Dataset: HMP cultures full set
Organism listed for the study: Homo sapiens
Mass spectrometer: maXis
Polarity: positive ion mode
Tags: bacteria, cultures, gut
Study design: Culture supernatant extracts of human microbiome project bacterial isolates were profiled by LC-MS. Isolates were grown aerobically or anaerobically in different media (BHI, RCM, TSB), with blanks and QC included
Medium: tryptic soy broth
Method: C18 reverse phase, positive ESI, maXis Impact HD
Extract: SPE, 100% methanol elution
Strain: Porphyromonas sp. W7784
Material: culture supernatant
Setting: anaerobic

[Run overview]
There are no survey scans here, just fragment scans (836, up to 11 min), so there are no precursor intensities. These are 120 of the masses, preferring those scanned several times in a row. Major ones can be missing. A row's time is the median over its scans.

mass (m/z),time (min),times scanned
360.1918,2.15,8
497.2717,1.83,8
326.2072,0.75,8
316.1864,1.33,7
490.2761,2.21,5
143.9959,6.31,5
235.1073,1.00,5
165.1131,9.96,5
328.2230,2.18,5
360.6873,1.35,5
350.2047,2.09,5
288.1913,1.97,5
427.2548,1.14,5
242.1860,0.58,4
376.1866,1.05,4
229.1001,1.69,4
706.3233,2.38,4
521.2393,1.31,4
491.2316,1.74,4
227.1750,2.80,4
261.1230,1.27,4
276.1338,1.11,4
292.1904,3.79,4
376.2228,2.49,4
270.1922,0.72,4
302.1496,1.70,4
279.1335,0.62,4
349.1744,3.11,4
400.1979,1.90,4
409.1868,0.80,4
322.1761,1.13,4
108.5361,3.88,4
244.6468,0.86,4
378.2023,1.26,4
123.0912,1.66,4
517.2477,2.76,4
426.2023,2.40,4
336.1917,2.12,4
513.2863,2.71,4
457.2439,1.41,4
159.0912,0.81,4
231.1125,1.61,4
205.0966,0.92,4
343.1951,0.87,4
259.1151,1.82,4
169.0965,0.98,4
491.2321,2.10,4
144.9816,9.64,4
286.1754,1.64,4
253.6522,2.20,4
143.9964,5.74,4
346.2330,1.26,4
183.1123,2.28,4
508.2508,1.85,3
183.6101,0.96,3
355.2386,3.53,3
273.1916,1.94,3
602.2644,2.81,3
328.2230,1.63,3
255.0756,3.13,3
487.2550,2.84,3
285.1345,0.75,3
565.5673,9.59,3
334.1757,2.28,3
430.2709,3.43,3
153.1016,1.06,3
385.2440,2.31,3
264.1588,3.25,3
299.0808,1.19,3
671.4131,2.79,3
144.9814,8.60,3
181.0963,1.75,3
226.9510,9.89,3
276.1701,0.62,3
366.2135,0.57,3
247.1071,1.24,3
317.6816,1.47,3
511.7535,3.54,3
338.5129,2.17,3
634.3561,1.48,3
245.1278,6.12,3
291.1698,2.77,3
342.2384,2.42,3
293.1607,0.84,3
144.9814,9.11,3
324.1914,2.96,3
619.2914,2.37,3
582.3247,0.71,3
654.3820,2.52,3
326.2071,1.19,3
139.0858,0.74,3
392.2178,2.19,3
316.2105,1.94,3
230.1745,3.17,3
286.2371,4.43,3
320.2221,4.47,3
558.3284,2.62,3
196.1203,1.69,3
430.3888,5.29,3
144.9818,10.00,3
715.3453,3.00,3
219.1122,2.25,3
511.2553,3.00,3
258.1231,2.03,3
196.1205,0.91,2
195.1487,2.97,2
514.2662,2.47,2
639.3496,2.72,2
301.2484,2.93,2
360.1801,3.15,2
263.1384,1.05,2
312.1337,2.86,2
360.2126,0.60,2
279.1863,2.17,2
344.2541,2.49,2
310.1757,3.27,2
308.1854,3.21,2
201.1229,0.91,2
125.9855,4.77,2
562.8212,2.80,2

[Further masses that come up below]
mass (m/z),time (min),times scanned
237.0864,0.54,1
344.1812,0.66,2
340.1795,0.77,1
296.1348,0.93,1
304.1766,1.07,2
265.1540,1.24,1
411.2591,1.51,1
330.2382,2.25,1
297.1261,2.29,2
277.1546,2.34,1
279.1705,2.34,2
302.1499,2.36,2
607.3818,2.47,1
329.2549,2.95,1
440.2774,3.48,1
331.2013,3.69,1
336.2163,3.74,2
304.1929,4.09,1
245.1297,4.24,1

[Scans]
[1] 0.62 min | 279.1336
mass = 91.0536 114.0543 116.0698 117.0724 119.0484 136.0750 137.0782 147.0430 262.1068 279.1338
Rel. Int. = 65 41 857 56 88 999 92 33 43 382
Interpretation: Putatively tyrosyl-proline (C14H18N2O4, [M+H]+): NC(Cc1ccc(O)cc1)C(=O)N1CCCC1C(=O)O. (Organic acids and derivatives / Carboxylic acids and derivatives).
Assigned peaks: m/z 91.0536 C7H7+ benzyl/tropylium | m/z 114.0543 C5H8NO2+ (piece *N1CCCC1C(=O)O) | m/z 116.0698 C5H10NO2+ (piece *N1CCCC1C(=O)O) | m/z 119.0484 C8H7O+ (C6H12N2O3 lost) | m/z 136.0750 C8H10NO+ tyrosine immonium | m/z 147.0430 C9H7O2+ (C5H12N2O2 lost) | m/z 262.1068 C14H16NO4+ (NH3 lost) | m/z 279.1338 precursor

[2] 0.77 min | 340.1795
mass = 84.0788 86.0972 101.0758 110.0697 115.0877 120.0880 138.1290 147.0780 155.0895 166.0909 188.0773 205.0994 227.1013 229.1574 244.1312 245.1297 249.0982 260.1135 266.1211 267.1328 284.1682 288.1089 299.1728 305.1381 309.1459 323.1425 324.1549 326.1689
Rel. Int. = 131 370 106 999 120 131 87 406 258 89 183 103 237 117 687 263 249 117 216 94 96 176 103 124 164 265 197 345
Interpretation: [M+H]+ of C18H21N5O2; a weak lead is Alogliptin, Cn1c(=O)cc(N2CCCC(N)C2)n(Cc2ccccc2C#N)c1=O or something close to it. This scan alone may not settle the call. (p = 0.64).
Ranked candidates for C18H21N5O2 [M+H]+: Alogliptin, Cn1c(=O)cc(N2CCCC(N)C2)n(Cc2ccccc2C#N)c1=O 0.38 | other 0.62
Assigned peaks: m/z 86.0972 C5H12N+ | m/z 110.0697 C5H8N3+ | m/z 147.0780 C8H9N3+• | m/z 244.1312 C15H18NO2+ (C3H4N4 lost) | m/z 249.0982 C14H11N5+• | m/z 260.1135 C12H14N5O2+ (C6H8 lost) | m/z 299.1728 C16H21N5O+• | m/z 305.1381 C18H17N4O+ (H2O + NH3 lost) | m/z 324.1549 C18H20N4O2+•

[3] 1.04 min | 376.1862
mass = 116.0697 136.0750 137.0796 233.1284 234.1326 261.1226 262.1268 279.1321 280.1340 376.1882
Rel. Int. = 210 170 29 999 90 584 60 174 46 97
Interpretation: Likely Pro-Tyr-Pro, O=C(NC(Cc1ccc(O)cc1)C(=O)N1CCCC1C(=O)O)C1CCCN1 or a close isomer (C19H25N3O5, [M+H]+). (p = 0.74).
Assigned peaks: m/z 116.0697 C5H10NO2+ | m/z 136.0750 C8H10NO+ | m/z 233.1284 C13H17N2O2+ (C6H9NO3 lost) | m/z 261.1226 C14H17N2O3+ (C5H9NO2 lost) | m/z 279.1321 C14H19N2O4+ (C5H7NO lost) | m/z 376.1882 precursor

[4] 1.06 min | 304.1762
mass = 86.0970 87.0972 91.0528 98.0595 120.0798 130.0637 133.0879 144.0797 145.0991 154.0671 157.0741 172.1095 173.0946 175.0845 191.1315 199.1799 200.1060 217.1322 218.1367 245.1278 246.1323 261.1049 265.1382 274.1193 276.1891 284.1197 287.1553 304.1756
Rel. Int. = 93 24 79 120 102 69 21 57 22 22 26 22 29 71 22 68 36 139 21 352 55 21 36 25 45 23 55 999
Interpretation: Likely N=C(N)NCCCC1NC(=O)C(Cc2ccccc2)NC1=O or a close isomer (C15H21N5O2, [M+H]+). (p = 0.74). Likely class: Carboxylic acids and derivatives.
Assigned peaks: m/z 86.0970 C5H12N+ | m/z 91.0528 C7H7+ | m/z 98.0595 C5H8NO+ | m/z 130.0637 C9H8N+ (C6H14N4O2 lost) | m/z 144.0797 C10H10N+ (C5H12N4O2 lost) | m/z 157.0741 C10H9N2+ (C5H13N3O2 lost) | m/z 173.0946 C12H13O+ (C3H9N5O lost) | m/z 200.1060 C13H14NO+ (C2H8N4O lost) | m/z 217.1322 C13H17N2O+ (C2H5N3O lost) | m/z 245.1278 C14H17N2O2+ (CH5N3 lost) | m/z 304.1756 precursor

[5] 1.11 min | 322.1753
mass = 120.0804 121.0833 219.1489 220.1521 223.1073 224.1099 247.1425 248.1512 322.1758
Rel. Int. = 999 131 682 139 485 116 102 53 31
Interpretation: Likely Val-Phe-Gly, CC(C)C(N)C(=O)NC(Cc1ccccc1)C(=O)NCC(=O)O or a close isomer (C16H23N3O4, [M+H]+). (p = 0.79). Likely class: Polypeptides.
Assigned peaks: m/z 219.1489 C13H19N2O+ (C3H5NO3 lost) | m/z 223.1073 C11H15N2O3+ (C5H9NO lost) | m/z 247.1425 C14H19N2O2+ (C2H5NO2 lost) | m/z 322.1758 precursor

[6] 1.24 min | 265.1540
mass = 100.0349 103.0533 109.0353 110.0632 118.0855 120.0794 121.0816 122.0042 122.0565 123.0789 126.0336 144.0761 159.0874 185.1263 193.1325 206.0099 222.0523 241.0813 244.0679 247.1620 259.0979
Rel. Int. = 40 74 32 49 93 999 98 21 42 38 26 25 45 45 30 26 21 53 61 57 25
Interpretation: Likely Phenylalanylvaline, CC(C)C(NC(=O)C(N)Cc1ccccc1)C(=O)O or a close isomer (C14H20N2O3, [M+H]+). (p = 0.77). Likely class: Carboxylic acids and derivatives.
Assigned peaks: m/z 103.0533 C8H7+ (C6H14N2O3 lost) | m/z 118.0855 C5H12NO2+ (C9H9NO lost) | m/z 185.1263 C9H17N2O2+ (C5H4O lost)

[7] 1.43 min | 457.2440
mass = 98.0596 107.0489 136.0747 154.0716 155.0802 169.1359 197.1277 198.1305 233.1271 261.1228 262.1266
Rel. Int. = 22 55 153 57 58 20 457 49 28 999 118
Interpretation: [M+H]+ of C24H32N4O5; a weak lead is Mabetailiamide, CC(C)C1NC(=O)C2CCCN2C(=O)C(Cc2ccc(O)cc2)NC(=O)C2CCCN2C1=O or something close to it. (p = 0.60). Likely class: Carboxylic acids and derivatives.
Assigned peaks: m/z 107.0489 C7H7O+ | m/z 136.0747 C8H10NO+ | m/z 155.0802 C7H11N2O2+ | m/z 197.1277 C10H17N2O2+ | m/z 261.1228 C14H17N2O3+ (C10H16N2O2 lost)

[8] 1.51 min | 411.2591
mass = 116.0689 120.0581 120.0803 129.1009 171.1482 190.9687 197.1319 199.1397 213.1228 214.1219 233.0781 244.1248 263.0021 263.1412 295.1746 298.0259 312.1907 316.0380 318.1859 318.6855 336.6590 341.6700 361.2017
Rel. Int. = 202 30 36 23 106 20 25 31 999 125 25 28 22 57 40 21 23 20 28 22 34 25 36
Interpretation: Likely CC(C)C(N)C(=O)NC(C(=O)N1CCCC1C(=O)N1CCCC1C(=O)O)C(C)C or a close isomer (C20H34N4O5, [M+H]+). (p = 0.74). Likely class: Polypeptides.
Assigned peaks: m/z 171.1482 C9H19N2O+ | m/z 213.1228 C10H17N2O3+ (C10H18N2O2 lost) | m/z 214.1219 C14H16NO+

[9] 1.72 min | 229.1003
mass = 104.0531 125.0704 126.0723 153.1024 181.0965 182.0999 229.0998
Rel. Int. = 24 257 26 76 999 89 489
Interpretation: [M+H]+ of C10H16N2O2S; a weak lead is cyclo(methionylpropyl), CSCCC1NC(=O)C2CCCN2C1=O or something close to it. (p = 0.60).
Assigned peaks: m/z 125.0704 C6H9N2O+ (C4H8OS lost) | m/z 153.1024 C8H13N2O+ (C2H4OS lost) | m/z 181.0965 C9H13N2O2+ (CH4S lost) | m/z 229.0998 precursor

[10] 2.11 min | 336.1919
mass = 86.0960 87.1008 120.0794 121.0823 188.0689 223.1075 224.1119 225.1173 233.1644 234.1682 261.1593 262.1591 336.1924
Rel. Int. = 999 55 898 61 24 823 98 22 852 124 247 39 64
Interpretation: [M+H]+ of C17H25N3O4; a weak lead is Leu-Phe-Gly, CC(C)CC(N)C(=O)NC(Cc1ccccc1)C(=O)NCC(=O)O or something close to it. (p = 0.52). Likely class: Polypeptides.
Ranked candidates for C17H25N3O4 [M+H]+: Leu-Phe-Gly, CC(C)CC(N)C(=O)NC(Cc1ccccc1)C(=O)NCC(=O)O 0.38 | Ile-Phe-Gly, CCC(C)C(N)C(=O)NC(Cc1ccccc1)C(=O)NCC(=O)O 0.07 | other 0.55
Assigned peaks: m/z 86.0960 C5H12N+ | m/z 223.1075 C11H15N2O3+ (C6H11NO lost) | m/z 233.1644 C14H21N2O+ (C3H5NO3 lost) | m/z 261.1593 C15H21N2O2+ (C2H5NO2 lost) | m/z 336.1924 precursor

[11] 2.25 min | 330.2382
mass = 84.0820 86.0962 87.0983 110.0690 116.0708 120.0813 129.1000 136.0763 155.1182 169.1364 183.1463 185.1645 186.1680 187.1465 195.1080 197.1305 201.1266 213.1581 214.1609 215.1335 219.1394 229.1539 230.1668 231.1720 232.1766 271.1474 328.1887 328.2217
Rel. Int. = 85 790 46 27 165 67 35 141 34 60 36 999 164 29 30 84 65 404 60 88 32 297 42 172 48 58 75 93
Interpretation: [M+H]+ of C16H31N3O4; a weak lead is Ile-Val-Val, CCC(C)C(N)C(=O)NC(C(=O)NC(C(=O)O)C(C)C)C(C)C or something close to it. (p = 0.51).
Ranked candidates for C16H31N3O4 [M+H]+: Ile-Val-Val, CCC(C)C(N)C(=O)NC(C(=O)NC(C(=O)O)C(C)C)C(C)C 0.08 | Leu-Val-Val, CC(C)CC(N)C(=O)NC(C(=O)NC(C(=O)O)C(C)C)C(C)C 0.06 | other 0.86
Assigned peaks: m/z 86.0962 C5H12N+ | m/z 116.0708 C5H10NO2+ | m/z 185.1645 C10H21N2O+ (C6H11NO3 lost) | m/z 197.1305 C15H17+ | m/z 201.1266 C14H17O+ | m/z 213.1581 C11H21N2O2+ (C5H11NO2 lost) | m/z 229.1539 C11H21N2O3+ (C5H11NO lost) | m/z 231.1720 C14H21N3+•

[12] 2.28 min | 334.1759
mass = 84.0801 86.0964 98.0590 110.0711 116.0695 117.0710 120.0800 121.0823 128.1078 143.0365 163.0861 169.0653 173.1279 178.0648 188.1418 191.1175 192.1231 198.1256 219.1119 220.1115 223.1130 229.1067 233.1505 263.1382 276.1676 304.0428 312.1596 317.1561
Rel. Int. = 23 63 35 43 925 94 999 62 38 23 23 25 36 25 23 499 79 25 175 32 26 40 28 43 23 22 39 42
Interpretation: [M+H]+ of C17H23N3O4; a weak lead is Phe-Ala-Pro, CC(NC(=O)C(N)Cc1ccccc1)C(=O)N1CCCC1C(=O)O or something close to it. (p = 0.64). Likely class: Polypeptides.
Assigned peaks: m/z 86.0964 C5H12N+ | m/z 110.0711 C5H8N3+ | m/z 116.0695 C5H10NO2+ | m/z 191.1175 C11H15N2O+ (C6H9NO3 lost) | m/z 219.1119 C12H15N2O2+ (C5H9NO2 lost) | m/z 263.1382 C14H19N2O3+ (C3H5NO lost)

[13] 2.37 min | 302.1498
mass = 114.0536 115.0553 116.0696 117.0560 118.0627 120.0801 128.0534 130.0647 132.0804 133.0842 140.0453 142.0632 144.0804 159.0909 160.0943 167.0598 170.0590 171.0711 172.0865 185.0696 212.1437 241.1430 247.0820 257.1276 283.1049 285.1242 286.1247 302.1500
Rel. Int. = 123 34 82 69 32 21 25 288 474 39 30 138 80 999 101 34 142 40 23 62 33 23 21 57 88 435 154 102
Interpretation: Likely trp-pro, NC(Cc1c[nH]c2ccccc12)C(=O)N1CCCC1C(=O)O or a close isomer (C16H19N3O3, [M+H]+). (p = 0.89). Likely class: Carboxylic acids and derivatives.
Assigned peaks: m/z 114.0536 C5H8NO2+ (C11H12N2O lost) | m/z 116.0696 C5H10NO2+ (C11H10N2O lost) | m/z 130.0647 C9H8N+ (C7H12N2O3 lost) | m/z 132.0804 C9H10N+ (C7H10N2O3 lost) | m/z 142.0632 C10H8N+ (C6H12N2O3 lost) | m/z 144.0804 C10H10N+ (C6H10N2O3 lost) | m/z 159.0909 C10H11N2+ (C6H9NO3 lost) | m/z 170.0590 C11H8NO+ (C5H12N2O2 lost) | m/z 185.0696 C11H9N2O+ (C5H11NO2 lost) | m/z 257.1276 C15H17N2O2+ (CH3NO lost) | m/z 302.1500 precursor

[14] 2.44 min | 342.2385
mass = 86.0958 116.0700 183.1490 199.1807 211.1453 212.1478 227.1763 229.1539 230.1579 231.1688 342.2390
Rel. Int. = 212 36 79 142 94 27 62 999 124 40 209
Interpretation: Formula C17H31N3O4, ion [M+H]+. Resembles diprotin A (CCC(C)C(N)C(=O)N1CCCC1C(=O)NC(C(=O)O)C(C)CC) but not peak for peak; possibly an isomer. (Carboxylic acids and derivatives).
Assigned peaks: m/z 86.0958 C5H12N+ | m/z 183.1490 C10H19N2O+ (C7H13NO3 lost) | m/z 229.1539 C11H21N2O3+ (C6H11NO lost) | m/z 342.2390 precursor

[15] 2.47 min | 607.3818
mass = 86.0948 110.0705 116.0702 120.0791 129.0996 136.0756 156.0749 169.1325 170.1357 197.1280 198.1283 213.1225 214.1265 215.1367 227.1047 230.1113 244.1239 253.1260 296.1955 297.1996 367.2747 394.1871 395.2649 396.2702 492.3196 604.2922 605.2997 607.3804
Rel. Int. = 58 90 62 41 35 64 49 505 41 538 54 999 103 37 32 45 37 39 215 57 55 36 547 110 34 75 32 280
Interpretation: [M+H]+ of C30H50N6O7; a weak lead is CC(C)C(NC(=O)C1CCCN1)C(=O)NC(C(=O)NC(C(=O)N1CCCC1C(=O)N1CCCC1C(=O)O)C(C)C)C(C)C or something close to it. (p = 0.61). Likely class: Polypeptides.
Assigned peaks: m/z 86.0948 C5H12N+ | m/z 110.0705 C5H8N3+ | m/z 116.0702 C5H10NO2+ | m/z 136.0756 C8H10NO+ | m/z 169.1325 C9H17N2O+ | m/z 197.1280 C10H17N2O2+ | m/z 213.1225 C10H17N2O3+ | m/z 230.1113 C9H16N3O4+ | m/z 296.1955 C15H26N3O3+ | m/z 367.2747 C24H35N2O+ | m/z 607.3804 precursor

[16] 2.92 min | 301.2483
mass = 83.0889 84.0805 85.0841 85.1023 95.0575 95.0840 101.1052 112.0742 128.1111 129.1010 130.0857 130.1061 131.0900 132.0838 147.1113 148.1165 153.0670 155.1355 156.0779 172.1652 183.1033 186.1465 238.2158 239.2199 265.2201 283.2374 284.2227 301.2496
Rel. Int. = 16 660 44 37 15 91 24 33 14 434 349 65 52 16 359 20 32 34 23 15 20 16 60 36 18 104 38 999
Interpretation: [M+H]+ of C16H32N2O3; best candidate, uncertain: Lys-C10:0, CCCCCCCCCC(=O)NC(CCCCN)C(=O)O. (p = 0.64). Likely class: Carboxylic acids and derivatives.
Ranked candidates for C16H32N2O3 [M+H]+: Lys-C10:0, CCCCCCCCCC(=O)NC(CCCCN)C(=O)O 0.64 | other 0.36
Assigned peaks: m/z 84.0805 C5H10N+ | m/z 95.0840 C7H11+ | m/z 112.0742 C6H10NO+ (C10H23NO2 lost) | m/z 129.1010 C6H13N2O+ (C10H20O2 lost) | m/z 130.0857 C6H12NO2+ (C10H21NO lost) | m/z 147.1113 C6H15N2O2+ (C10H18O lost) | m/z 238.2158 C15H28NO+ (CH5NO2 lost) | m/z 283.2374 C16H31N2O2+ (H2O lost) | m/z 284.2227 C16H30NO3+ (NH3 lost) | m/z 301.2496 precursor

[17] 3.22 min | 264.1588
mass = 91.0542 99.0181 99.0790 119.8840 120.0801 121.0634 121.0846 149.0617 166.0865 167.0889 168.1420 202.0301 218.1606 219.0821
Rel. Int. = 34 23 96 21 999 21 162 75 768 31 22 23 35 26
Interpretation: Phe-C6:0, C15H21NO3, [M+H]+, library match (level 2). SMILES CCCCCC(=O)NC(Cc1ccccc1)C(=O)O.
Assigned peaks: m/z 99.0790 C6H11O+ (piece *C(=O)CCCCC) | m/z 166.0865 C9H12NO2+ (piece *NC(Cc1ccccc1)C(=O)O)

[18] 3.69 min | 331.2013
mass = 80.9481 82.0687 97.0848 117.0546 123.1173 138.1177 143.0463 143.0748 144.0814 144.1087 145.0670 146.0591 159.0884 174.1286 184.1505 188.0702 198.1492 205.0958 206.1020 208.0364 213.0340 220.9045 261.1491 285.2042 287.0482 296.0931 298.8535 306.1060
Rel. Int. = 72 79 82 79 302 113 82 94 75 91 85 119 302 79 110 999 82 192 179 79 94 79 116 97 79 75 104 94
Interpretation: Likely Trp-C8:0, CCCCCCCC(=O)NC(Cc1c[nH]c2ccccc12)C(=O)O or a close isomer (C19H26N2O3, [M+H]+). (p = 0.75). Likely class: Carboxylic acids and derivatives.
Ranked candidates for C19H26N2O3 [M+H]+: Trp-C8:0, CCCCCCCC(=O)NC(Cc1c[nH]c2ccccc12)C(=O)O 0.42 | 3-(1H-indol-3-yl)-2-(2-propylpentanoylamino)propanoic acid, CCCC(CCC)C(=O)NC(Cc1c[nH]c2ccccc12)C(=O)O 0.09 | other 0.49
Assigned peaks: m/z 117.0546 C5H9O3+ | m/z 123.1173 C9H15+ | m/z 146.0591 C9H8NO+ (C10H19NO2 lost) | m/z 188.0702 C11H10NO2+ (C8H17NO lost) | m/z 198.1492 C11H20NO2+ (C8H7NO lost) | m/z 205.0958 C11H13N2O2+ (C8H14O lost)

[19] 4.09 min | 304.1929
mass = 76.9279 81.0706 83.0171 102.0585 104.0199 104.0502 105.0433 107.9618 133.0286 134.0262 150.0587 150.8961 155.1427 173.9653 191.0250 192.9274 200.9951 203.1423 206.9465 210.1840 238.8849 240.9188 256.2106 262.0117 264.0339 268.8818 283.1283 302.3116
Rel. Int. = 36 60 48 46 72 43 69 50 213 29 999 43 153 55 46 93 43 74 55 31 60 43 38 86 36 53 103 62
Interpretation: [M+H]+ of C15H29NO3S; a weak lead is 2-(decanoylamino)-4-methylsulfanylbutanoic acid, CCCCCCCCCC(=O)NC(CCSC)C(=O)O or something close to it. (p = 0.58).
Ranked candidates for C15H29NO3S [M+H]+: 2-(decanoylamino)-4-methylsulfanylbutanoic acid, CCCCCCCCCC(=O)NC(CCSC)C(=O)O 0.35 | other 0.65
Assigned peaks: m/z 81.0706 C6H9+ | m/z 104.0502 C7H6N+ | m/z 150.0587 C5H12NO2S+ (C10H18O lost) | m/z 155.1427 C10H19O+ (C5H11NO2S lost) | m/z 203.1423 C14H19O+

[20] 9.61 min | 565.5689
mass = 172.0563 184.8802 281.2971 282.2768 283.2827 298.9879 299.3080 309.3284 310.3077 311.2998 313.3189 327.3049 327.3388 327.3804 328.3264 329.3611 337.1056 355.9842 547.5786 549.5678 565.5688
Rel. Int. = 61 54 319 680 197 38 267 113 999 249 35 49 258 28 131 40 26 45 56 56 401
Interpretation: Likely N-[2-(hexadecanoylamino)ethyl]octadecanamide, CCCCCCCCCCCCCCCCCC(=O)NCCNC(=O)CCCCCCCCCCCCCCC or a close isomer (C36H72N2O2, [M+H]+). This scan alone may not settle the call. (p = 0.74).
Assigned peaks: m/z 282.2768 C18H36NO+ | m/z 310.3077 C20H40NO+ | m/z 565.5688 precursor

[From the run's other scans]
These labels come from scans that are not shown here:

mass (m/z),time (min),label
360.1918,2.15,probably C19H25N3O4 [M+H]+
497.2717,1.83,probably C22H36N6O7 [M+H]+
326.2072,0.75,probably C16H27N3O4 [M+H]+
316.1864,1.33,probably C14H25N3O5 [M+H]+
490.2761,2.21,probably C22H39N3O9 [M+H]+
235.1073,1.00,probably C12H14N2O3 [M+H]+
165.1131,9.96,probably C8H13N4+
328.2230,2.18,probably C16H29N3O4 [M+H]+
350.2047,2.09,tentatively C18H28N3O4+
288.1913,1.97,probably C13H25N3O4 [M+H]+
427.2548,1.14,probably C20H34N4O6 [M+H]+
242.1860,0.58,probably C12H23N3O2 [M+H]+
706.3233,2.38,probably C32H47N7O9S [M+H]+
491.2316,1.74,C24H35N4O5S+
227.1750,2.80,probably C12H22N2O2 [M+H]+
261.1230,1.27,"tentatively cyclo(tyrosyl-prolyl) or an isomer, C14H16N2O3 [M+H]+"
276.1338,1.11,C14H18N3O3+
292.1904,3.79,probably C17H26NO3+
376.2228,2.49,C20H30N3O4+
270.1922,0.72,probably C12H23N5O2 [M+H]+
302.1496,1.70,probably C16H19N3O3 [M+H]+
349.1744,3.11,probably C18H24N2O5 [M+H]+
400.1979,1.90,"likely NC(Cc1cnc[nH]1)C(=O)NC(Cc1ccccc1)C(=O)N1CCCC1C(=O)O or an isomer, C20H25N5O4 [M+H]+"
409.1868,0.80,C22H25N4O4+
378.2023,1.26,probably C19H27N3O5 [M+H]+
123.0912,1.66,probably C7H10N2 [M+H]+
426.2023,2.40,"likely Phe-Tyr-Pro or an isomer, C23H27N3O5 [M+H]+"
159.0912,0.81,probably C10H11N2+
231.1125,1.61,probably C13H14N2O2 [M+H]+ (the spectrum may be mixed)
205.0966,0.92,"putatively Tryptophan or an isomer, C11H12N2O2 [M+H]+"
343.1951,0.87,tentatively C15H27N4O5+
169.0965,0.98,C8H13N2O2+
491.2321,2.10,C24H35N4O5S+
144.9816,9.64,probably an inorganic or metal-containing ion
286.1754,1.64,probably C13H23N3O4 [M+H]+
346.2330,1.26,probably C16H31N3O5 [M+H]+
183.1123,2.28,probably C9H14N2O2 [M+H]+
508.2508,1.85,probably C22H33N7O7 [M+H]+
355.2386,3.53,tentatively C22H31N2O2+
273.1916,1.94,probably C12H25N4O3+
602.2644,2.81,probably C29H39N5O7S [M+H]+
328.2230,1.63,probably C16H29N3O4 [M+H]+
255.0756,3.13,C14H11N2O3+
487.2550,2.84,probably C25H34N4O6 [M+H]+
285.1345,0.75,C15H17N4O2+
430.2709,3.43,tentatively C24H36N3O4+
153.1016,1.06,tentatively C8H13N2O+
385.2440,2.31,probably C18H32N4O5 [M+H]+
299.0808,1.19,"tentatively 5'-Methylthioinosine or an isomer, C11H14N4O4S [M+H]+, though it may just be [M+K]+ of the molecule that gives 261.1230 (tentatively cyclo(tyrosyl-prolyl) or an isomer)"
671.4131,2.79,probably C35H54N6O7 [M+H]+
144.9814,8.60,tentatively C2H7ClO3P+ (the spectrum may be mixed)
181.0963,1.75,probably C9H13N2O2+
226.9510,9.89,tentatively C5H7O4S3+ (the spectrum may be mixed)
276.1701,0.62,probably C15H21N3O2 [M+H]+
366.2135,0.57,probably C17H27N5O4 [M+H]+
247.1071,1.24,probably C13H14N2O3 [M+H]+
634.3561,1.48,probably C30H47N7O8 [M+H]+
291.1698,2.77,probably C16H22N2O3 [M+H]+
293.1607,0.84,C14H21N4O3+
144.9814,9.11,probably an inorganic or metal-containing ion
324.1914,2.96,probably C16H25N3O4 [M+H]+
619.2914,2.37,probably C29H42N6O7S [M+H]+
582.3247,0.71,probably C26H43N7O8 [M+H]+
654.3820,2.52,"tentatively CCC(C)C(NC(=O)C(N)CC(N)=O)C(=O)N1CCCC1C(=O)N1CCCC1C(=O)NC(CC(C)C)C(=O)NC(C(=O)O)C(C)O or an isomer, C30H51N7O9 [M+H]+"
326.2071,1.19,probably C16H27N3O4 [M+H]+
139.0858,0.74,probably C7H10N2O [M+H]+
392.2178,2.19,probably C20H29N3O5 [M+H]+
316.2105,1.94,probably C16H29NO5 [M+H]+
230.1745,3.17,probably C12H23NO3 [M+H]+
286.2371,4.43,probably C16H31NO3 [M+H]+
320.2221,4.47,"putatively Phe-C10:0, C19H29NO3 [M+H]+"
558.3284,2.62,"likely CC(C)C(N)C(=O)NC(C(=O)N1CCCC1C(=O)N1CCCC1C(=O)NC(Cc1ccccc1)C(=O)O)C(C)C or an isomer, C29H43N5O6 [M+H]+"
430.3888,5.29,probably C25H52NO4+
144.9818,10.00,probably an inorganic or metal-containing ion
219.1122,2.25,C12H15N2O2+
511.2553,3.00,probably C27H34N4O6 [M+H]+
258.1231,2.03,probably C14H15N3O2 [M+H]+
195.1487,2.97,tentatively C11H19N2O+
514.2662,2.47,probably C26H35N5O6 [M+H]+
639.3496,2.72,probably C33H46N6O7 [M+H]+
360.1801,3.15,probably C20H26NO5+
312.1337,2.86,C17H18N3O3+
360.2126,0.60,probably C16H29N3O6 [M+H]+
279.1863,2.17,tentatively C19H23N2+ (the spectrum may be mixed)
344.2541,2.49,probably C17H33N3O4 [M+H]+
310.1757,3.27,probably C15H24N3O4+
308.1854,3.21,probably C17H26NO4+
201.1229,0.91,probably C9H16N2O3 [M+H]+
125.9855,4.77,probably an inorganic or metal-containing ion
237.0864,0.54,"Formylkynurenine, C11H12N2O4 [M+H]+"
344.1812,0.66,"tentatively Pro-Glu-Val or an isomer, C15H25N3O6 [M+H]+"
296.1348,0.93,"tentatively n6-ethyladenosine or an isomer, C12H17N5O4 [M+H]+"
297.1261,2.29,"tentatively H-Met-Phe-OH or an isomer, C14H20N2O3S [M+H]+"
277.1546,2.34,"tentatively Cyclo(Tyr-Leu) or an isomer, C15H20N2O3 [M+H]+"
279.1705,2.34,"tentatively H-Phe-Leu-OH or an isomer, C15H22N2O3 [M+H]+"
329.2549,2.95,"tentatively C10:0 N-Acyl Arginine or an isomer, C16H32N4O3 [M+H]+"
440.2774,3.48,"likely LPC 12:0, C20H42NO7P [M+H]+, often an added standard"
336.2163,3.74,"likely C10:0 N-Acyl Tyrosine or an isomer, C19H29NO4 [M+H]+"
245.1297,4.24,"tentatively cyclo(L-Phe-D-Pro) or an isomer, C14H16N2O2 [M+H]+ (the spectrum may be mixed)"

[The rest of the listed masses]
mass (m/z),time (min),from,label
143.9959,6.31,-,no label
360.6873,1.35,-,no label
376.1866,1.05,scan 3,"likely Pro-Tyr-Pro or an isomer, C19H25N3O5 [M+H]+"
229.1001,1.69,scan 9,"tentatively cyclo(methionylpropyl) or an isomer, C10H16N2O2S [M+H]+"
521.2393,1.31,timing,probably [2M+H]+ of the molecule that gives 261.1230 (tentatively cyclo(tyrosyl-prolyl) or an isomer)
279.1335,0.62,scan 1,"putatively tyrosyl-proline, C14H18N2O4 [M+H]+"
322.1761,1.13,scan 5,"likely Val-Phe-Gly or an isomer, C16H23N3O4 [M+H]+"
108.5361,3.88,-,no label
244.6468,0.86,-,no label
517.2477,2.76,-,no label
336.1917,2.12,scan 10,"tentatively Leu-Phe-Gly or an isomer, C17H25N3O4 [M+H]+"
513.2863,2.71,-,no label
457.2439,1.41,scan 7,"tentatively Mabetailiamide or an isomer, C24H32N4O5 [M+H]+"
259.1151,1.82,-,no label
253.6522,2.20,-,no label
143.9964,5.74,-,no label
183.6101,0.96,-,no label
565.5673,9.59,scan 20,"likely N-[2-(hexadecanoylamino)ethyl]octadecanamide or an isomer, C36H72N2O2 [M+H]+, usually a lab contaminant"
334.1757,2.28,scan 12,"tentatively Phe-Ala-Pro or an isomer, C17H23N3O4 [M+H]+"
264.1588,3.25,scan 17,"putatively Phe-C6:0, C15H21NO3 [M+H]+"
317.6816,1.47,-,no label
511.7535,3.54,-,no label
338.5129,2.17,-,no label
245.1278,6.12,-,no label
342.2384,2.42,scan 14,"tentatively diprotin A or an isomer, C17H31N3O4 [M+H]+"
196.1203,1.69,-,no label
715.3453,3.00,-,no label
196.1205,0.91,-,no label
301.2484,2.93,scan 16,"tentatively Lys-C10:0, C16H32N2O3 [M+H]+"
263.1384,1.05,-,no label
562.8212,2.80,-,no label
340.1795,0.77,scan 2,"tentatively Alogliptin or an isomer, C18H21N5O2 [M+H]+"
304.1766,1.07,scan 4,"likely N=C(N)NCCCC1NC(=O)C(Cc2ccccc2)NC1=O or an isomer, C15H21N5O2 [M+H]+"
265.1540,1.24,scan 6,"likely Phenylalanylvaline or an isomer, C14H20N2O3 [M+H]+"
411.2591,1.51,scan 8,"likely CC(C)C(N)C(=O)NC(C(=O)N1CCCC1C(=O)N1CCCC1C(=O)O)C(C)C or an isomer, C20H34N4O5 [M+H]+"
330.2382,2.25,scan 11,"tentatively Ile-Val-Val or an isomer, C16H31N3O4 [M+H]+"
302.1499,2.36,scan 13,"likely trp-pro or an isomer, C16H19N3O3 [M+H]+"
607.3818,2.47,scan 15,"tentatively CC(C)C(NC(=O)C1CCCN1)C(=O)NC(C(=O)NC(C(=O)N1CCCC1C(=O)N1CCCC1C(=O)O)C(C)C)C(C)C or an isomer, C30H50N6O7 [M+H]+"
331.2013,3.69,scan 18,"likely Trp-C8:0 or an isomer, C19H26N2O3 [M+H]+"
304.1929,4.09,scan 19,"tentatively 2-(decanoylamino)-4-methylsulfanylbutanoic acid or an isomer, C15H29NO3S [M+H]+"

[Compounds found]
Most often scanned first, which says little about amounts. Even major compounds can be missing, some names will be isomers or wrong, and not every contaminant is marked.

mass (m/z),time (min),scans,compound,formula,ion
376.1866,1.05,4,likely Pro-Tyr-Pro or an isomer,C19H25N3O5,[M+H]+
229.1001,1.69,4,tentatively cyclo(methionylpropyl) or an isomer,C10H16N2O2S,[M+H]+
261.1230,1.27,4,tentatively cyclo(tyrosyl-prolyl) or an isomer,C14H16N2O3,[M+H]+
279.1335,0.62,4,putatively tyrosyl-proline,C14H18N2O4,[M+H]+
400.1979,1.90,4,likely NC(Cc1cnc[nH]1)C(=O)NC(Cc1ccccc1)C(=O)N1CCCC1C(=O)O or an isomer,C20H25N5O4,[M+H]+
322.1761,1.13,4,likely Val-Phe-Gly or an isomer,C16H23N3O4,[M+H]+
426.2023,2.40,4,likely Phe-Tyr-Pro or an isomer,C23H27N3O5,[M+H]+
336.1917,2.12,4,tentatively Leu-Phe-Gly or an isomer,C17H25N3O4,[M+H]+
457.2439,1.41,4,tentatively Mabetailiamide or an isomer,C24H32N4O5,[M+H]+
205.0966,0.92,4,putatively Tryptophan or an isomer,C11H12N2O2,[M+H]+
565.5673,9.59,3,"likely N-[2-(hexadecanoylamino)ethyl]octadecanamide or an isomer, usually a lab contaminant",C36H72N2O2,[M+H]+
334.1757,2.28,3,tentatively Phe-Ala-Pro or an isomer,C17H23N3O4,[M+H]+
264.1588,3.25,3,putatively Phe-C6:0,C15H21NO3,[M+H]+
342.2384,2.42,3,tentatively diprotin A or an isomer,C17H31N3O4,[M+H]+
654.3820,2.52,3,tentatively CCC(C)C(NC(=O)C(N)CC(N)=O)C(=O)N1CCCC1C(=O)N1CCCC1C(=O)NC(CC(C)C)C(=O)NC(C(=O)O)C(C)O or an isomer,C30H51N7O9,[M+H]+
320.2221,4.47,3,putatively Phe-C10:0,C19H29NO3,[M+H]+
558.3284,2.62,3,likely CC(C)C(N)C(=O)NC(C(=O)N1CCCC1C(=O)N1CCCC1C(=O)NC(Cc1ccccc1)C(=O)O)C(C)C or an isomer,C29H43N5O6,[M+H]+
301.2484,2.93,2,tentatively Lys-C10:0,C16H32N2O3,[M+H]+
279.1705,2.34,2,tentatively H-Phe-Leu-OH or an isomer,C15H22N2O3,[M+H]+
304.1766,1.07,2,likely N=C(N)NCCCC1NC(=O)C(Cc2ccccc2)NC1=O or an isomer,C15H21N5O2,[M+H]+
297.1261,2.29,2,tentatively H-Met-Phe-OH or an isomer,C14H20N2O3S,[M+H]+
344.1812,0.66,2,tentatively Pro-Glu-Val or an isomer,C15H25N3O6,[M+H]+
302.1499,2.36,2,likely trp-pro or an isomer,C16H19N3O3,[M+H]+
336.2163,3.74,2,likely C10:0 N-Acyl Tyrosine or an isomer,C19H29NO4,[M+H]+
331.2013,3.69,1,likely Trp-C8:0 or an isomer,C19H26N2O3,[M+H]+
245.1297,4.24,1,tentatively cyclo(L-Phe-D-Pro) or an isomer (the spectrum may be mixed),C14H16N2O2,[M+H]+
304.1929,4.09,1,tentatively 2-(decanoylamino)-4-methylsulfanylbutanoic acid or an isomer,C15H29NO3S,[M+H]+
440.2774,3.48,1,"likely LPC 12:0, often an added standard",C20H42NO7P,[M+H]+
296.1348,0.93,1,tentatively n6-ethyladenosine or an isomer,C12H17N5O4,[M+H]+
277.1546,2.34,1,tentatively Cyclo(Tyr-Leu) or an isomer,C15H20N2O3,[M+H]+
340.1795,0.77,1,tentatively Alogliptin or an isomer,C18H21N5O2,[M+H]+
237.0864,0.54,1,Formylkynurenine,C11H12N2O4,[M+H]+
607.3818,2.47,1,tentatively CC(C)C(NC(=O)C1CCCN1)C(=O)NC(C(=O)NC(C(=O)N1CCCC1C(=O)N1CCCC1C(=O)O)C(C)C)C(C)C or an isomer,C30H50N6O7,[M+H]+
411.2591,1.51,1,likely CC(C)C(N)C(=O)NC(C(=O)N1CCCC1C(=O)N1CCCC1C(=O)O)C(C)C or an isomer,C20H34N4O5,[M+H]+
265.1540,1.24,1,likely Phenylalanylvaline or an isomer,C14H20N2O3,[M+H]+
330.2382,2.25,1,tentatively Ile-Val-Val or an isomer,C16H31N3O4,[M+H]+
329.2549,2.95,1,tentatively C10:0 N-Acyl Arginine or an isomer,C16H32N4O3,[M+H]+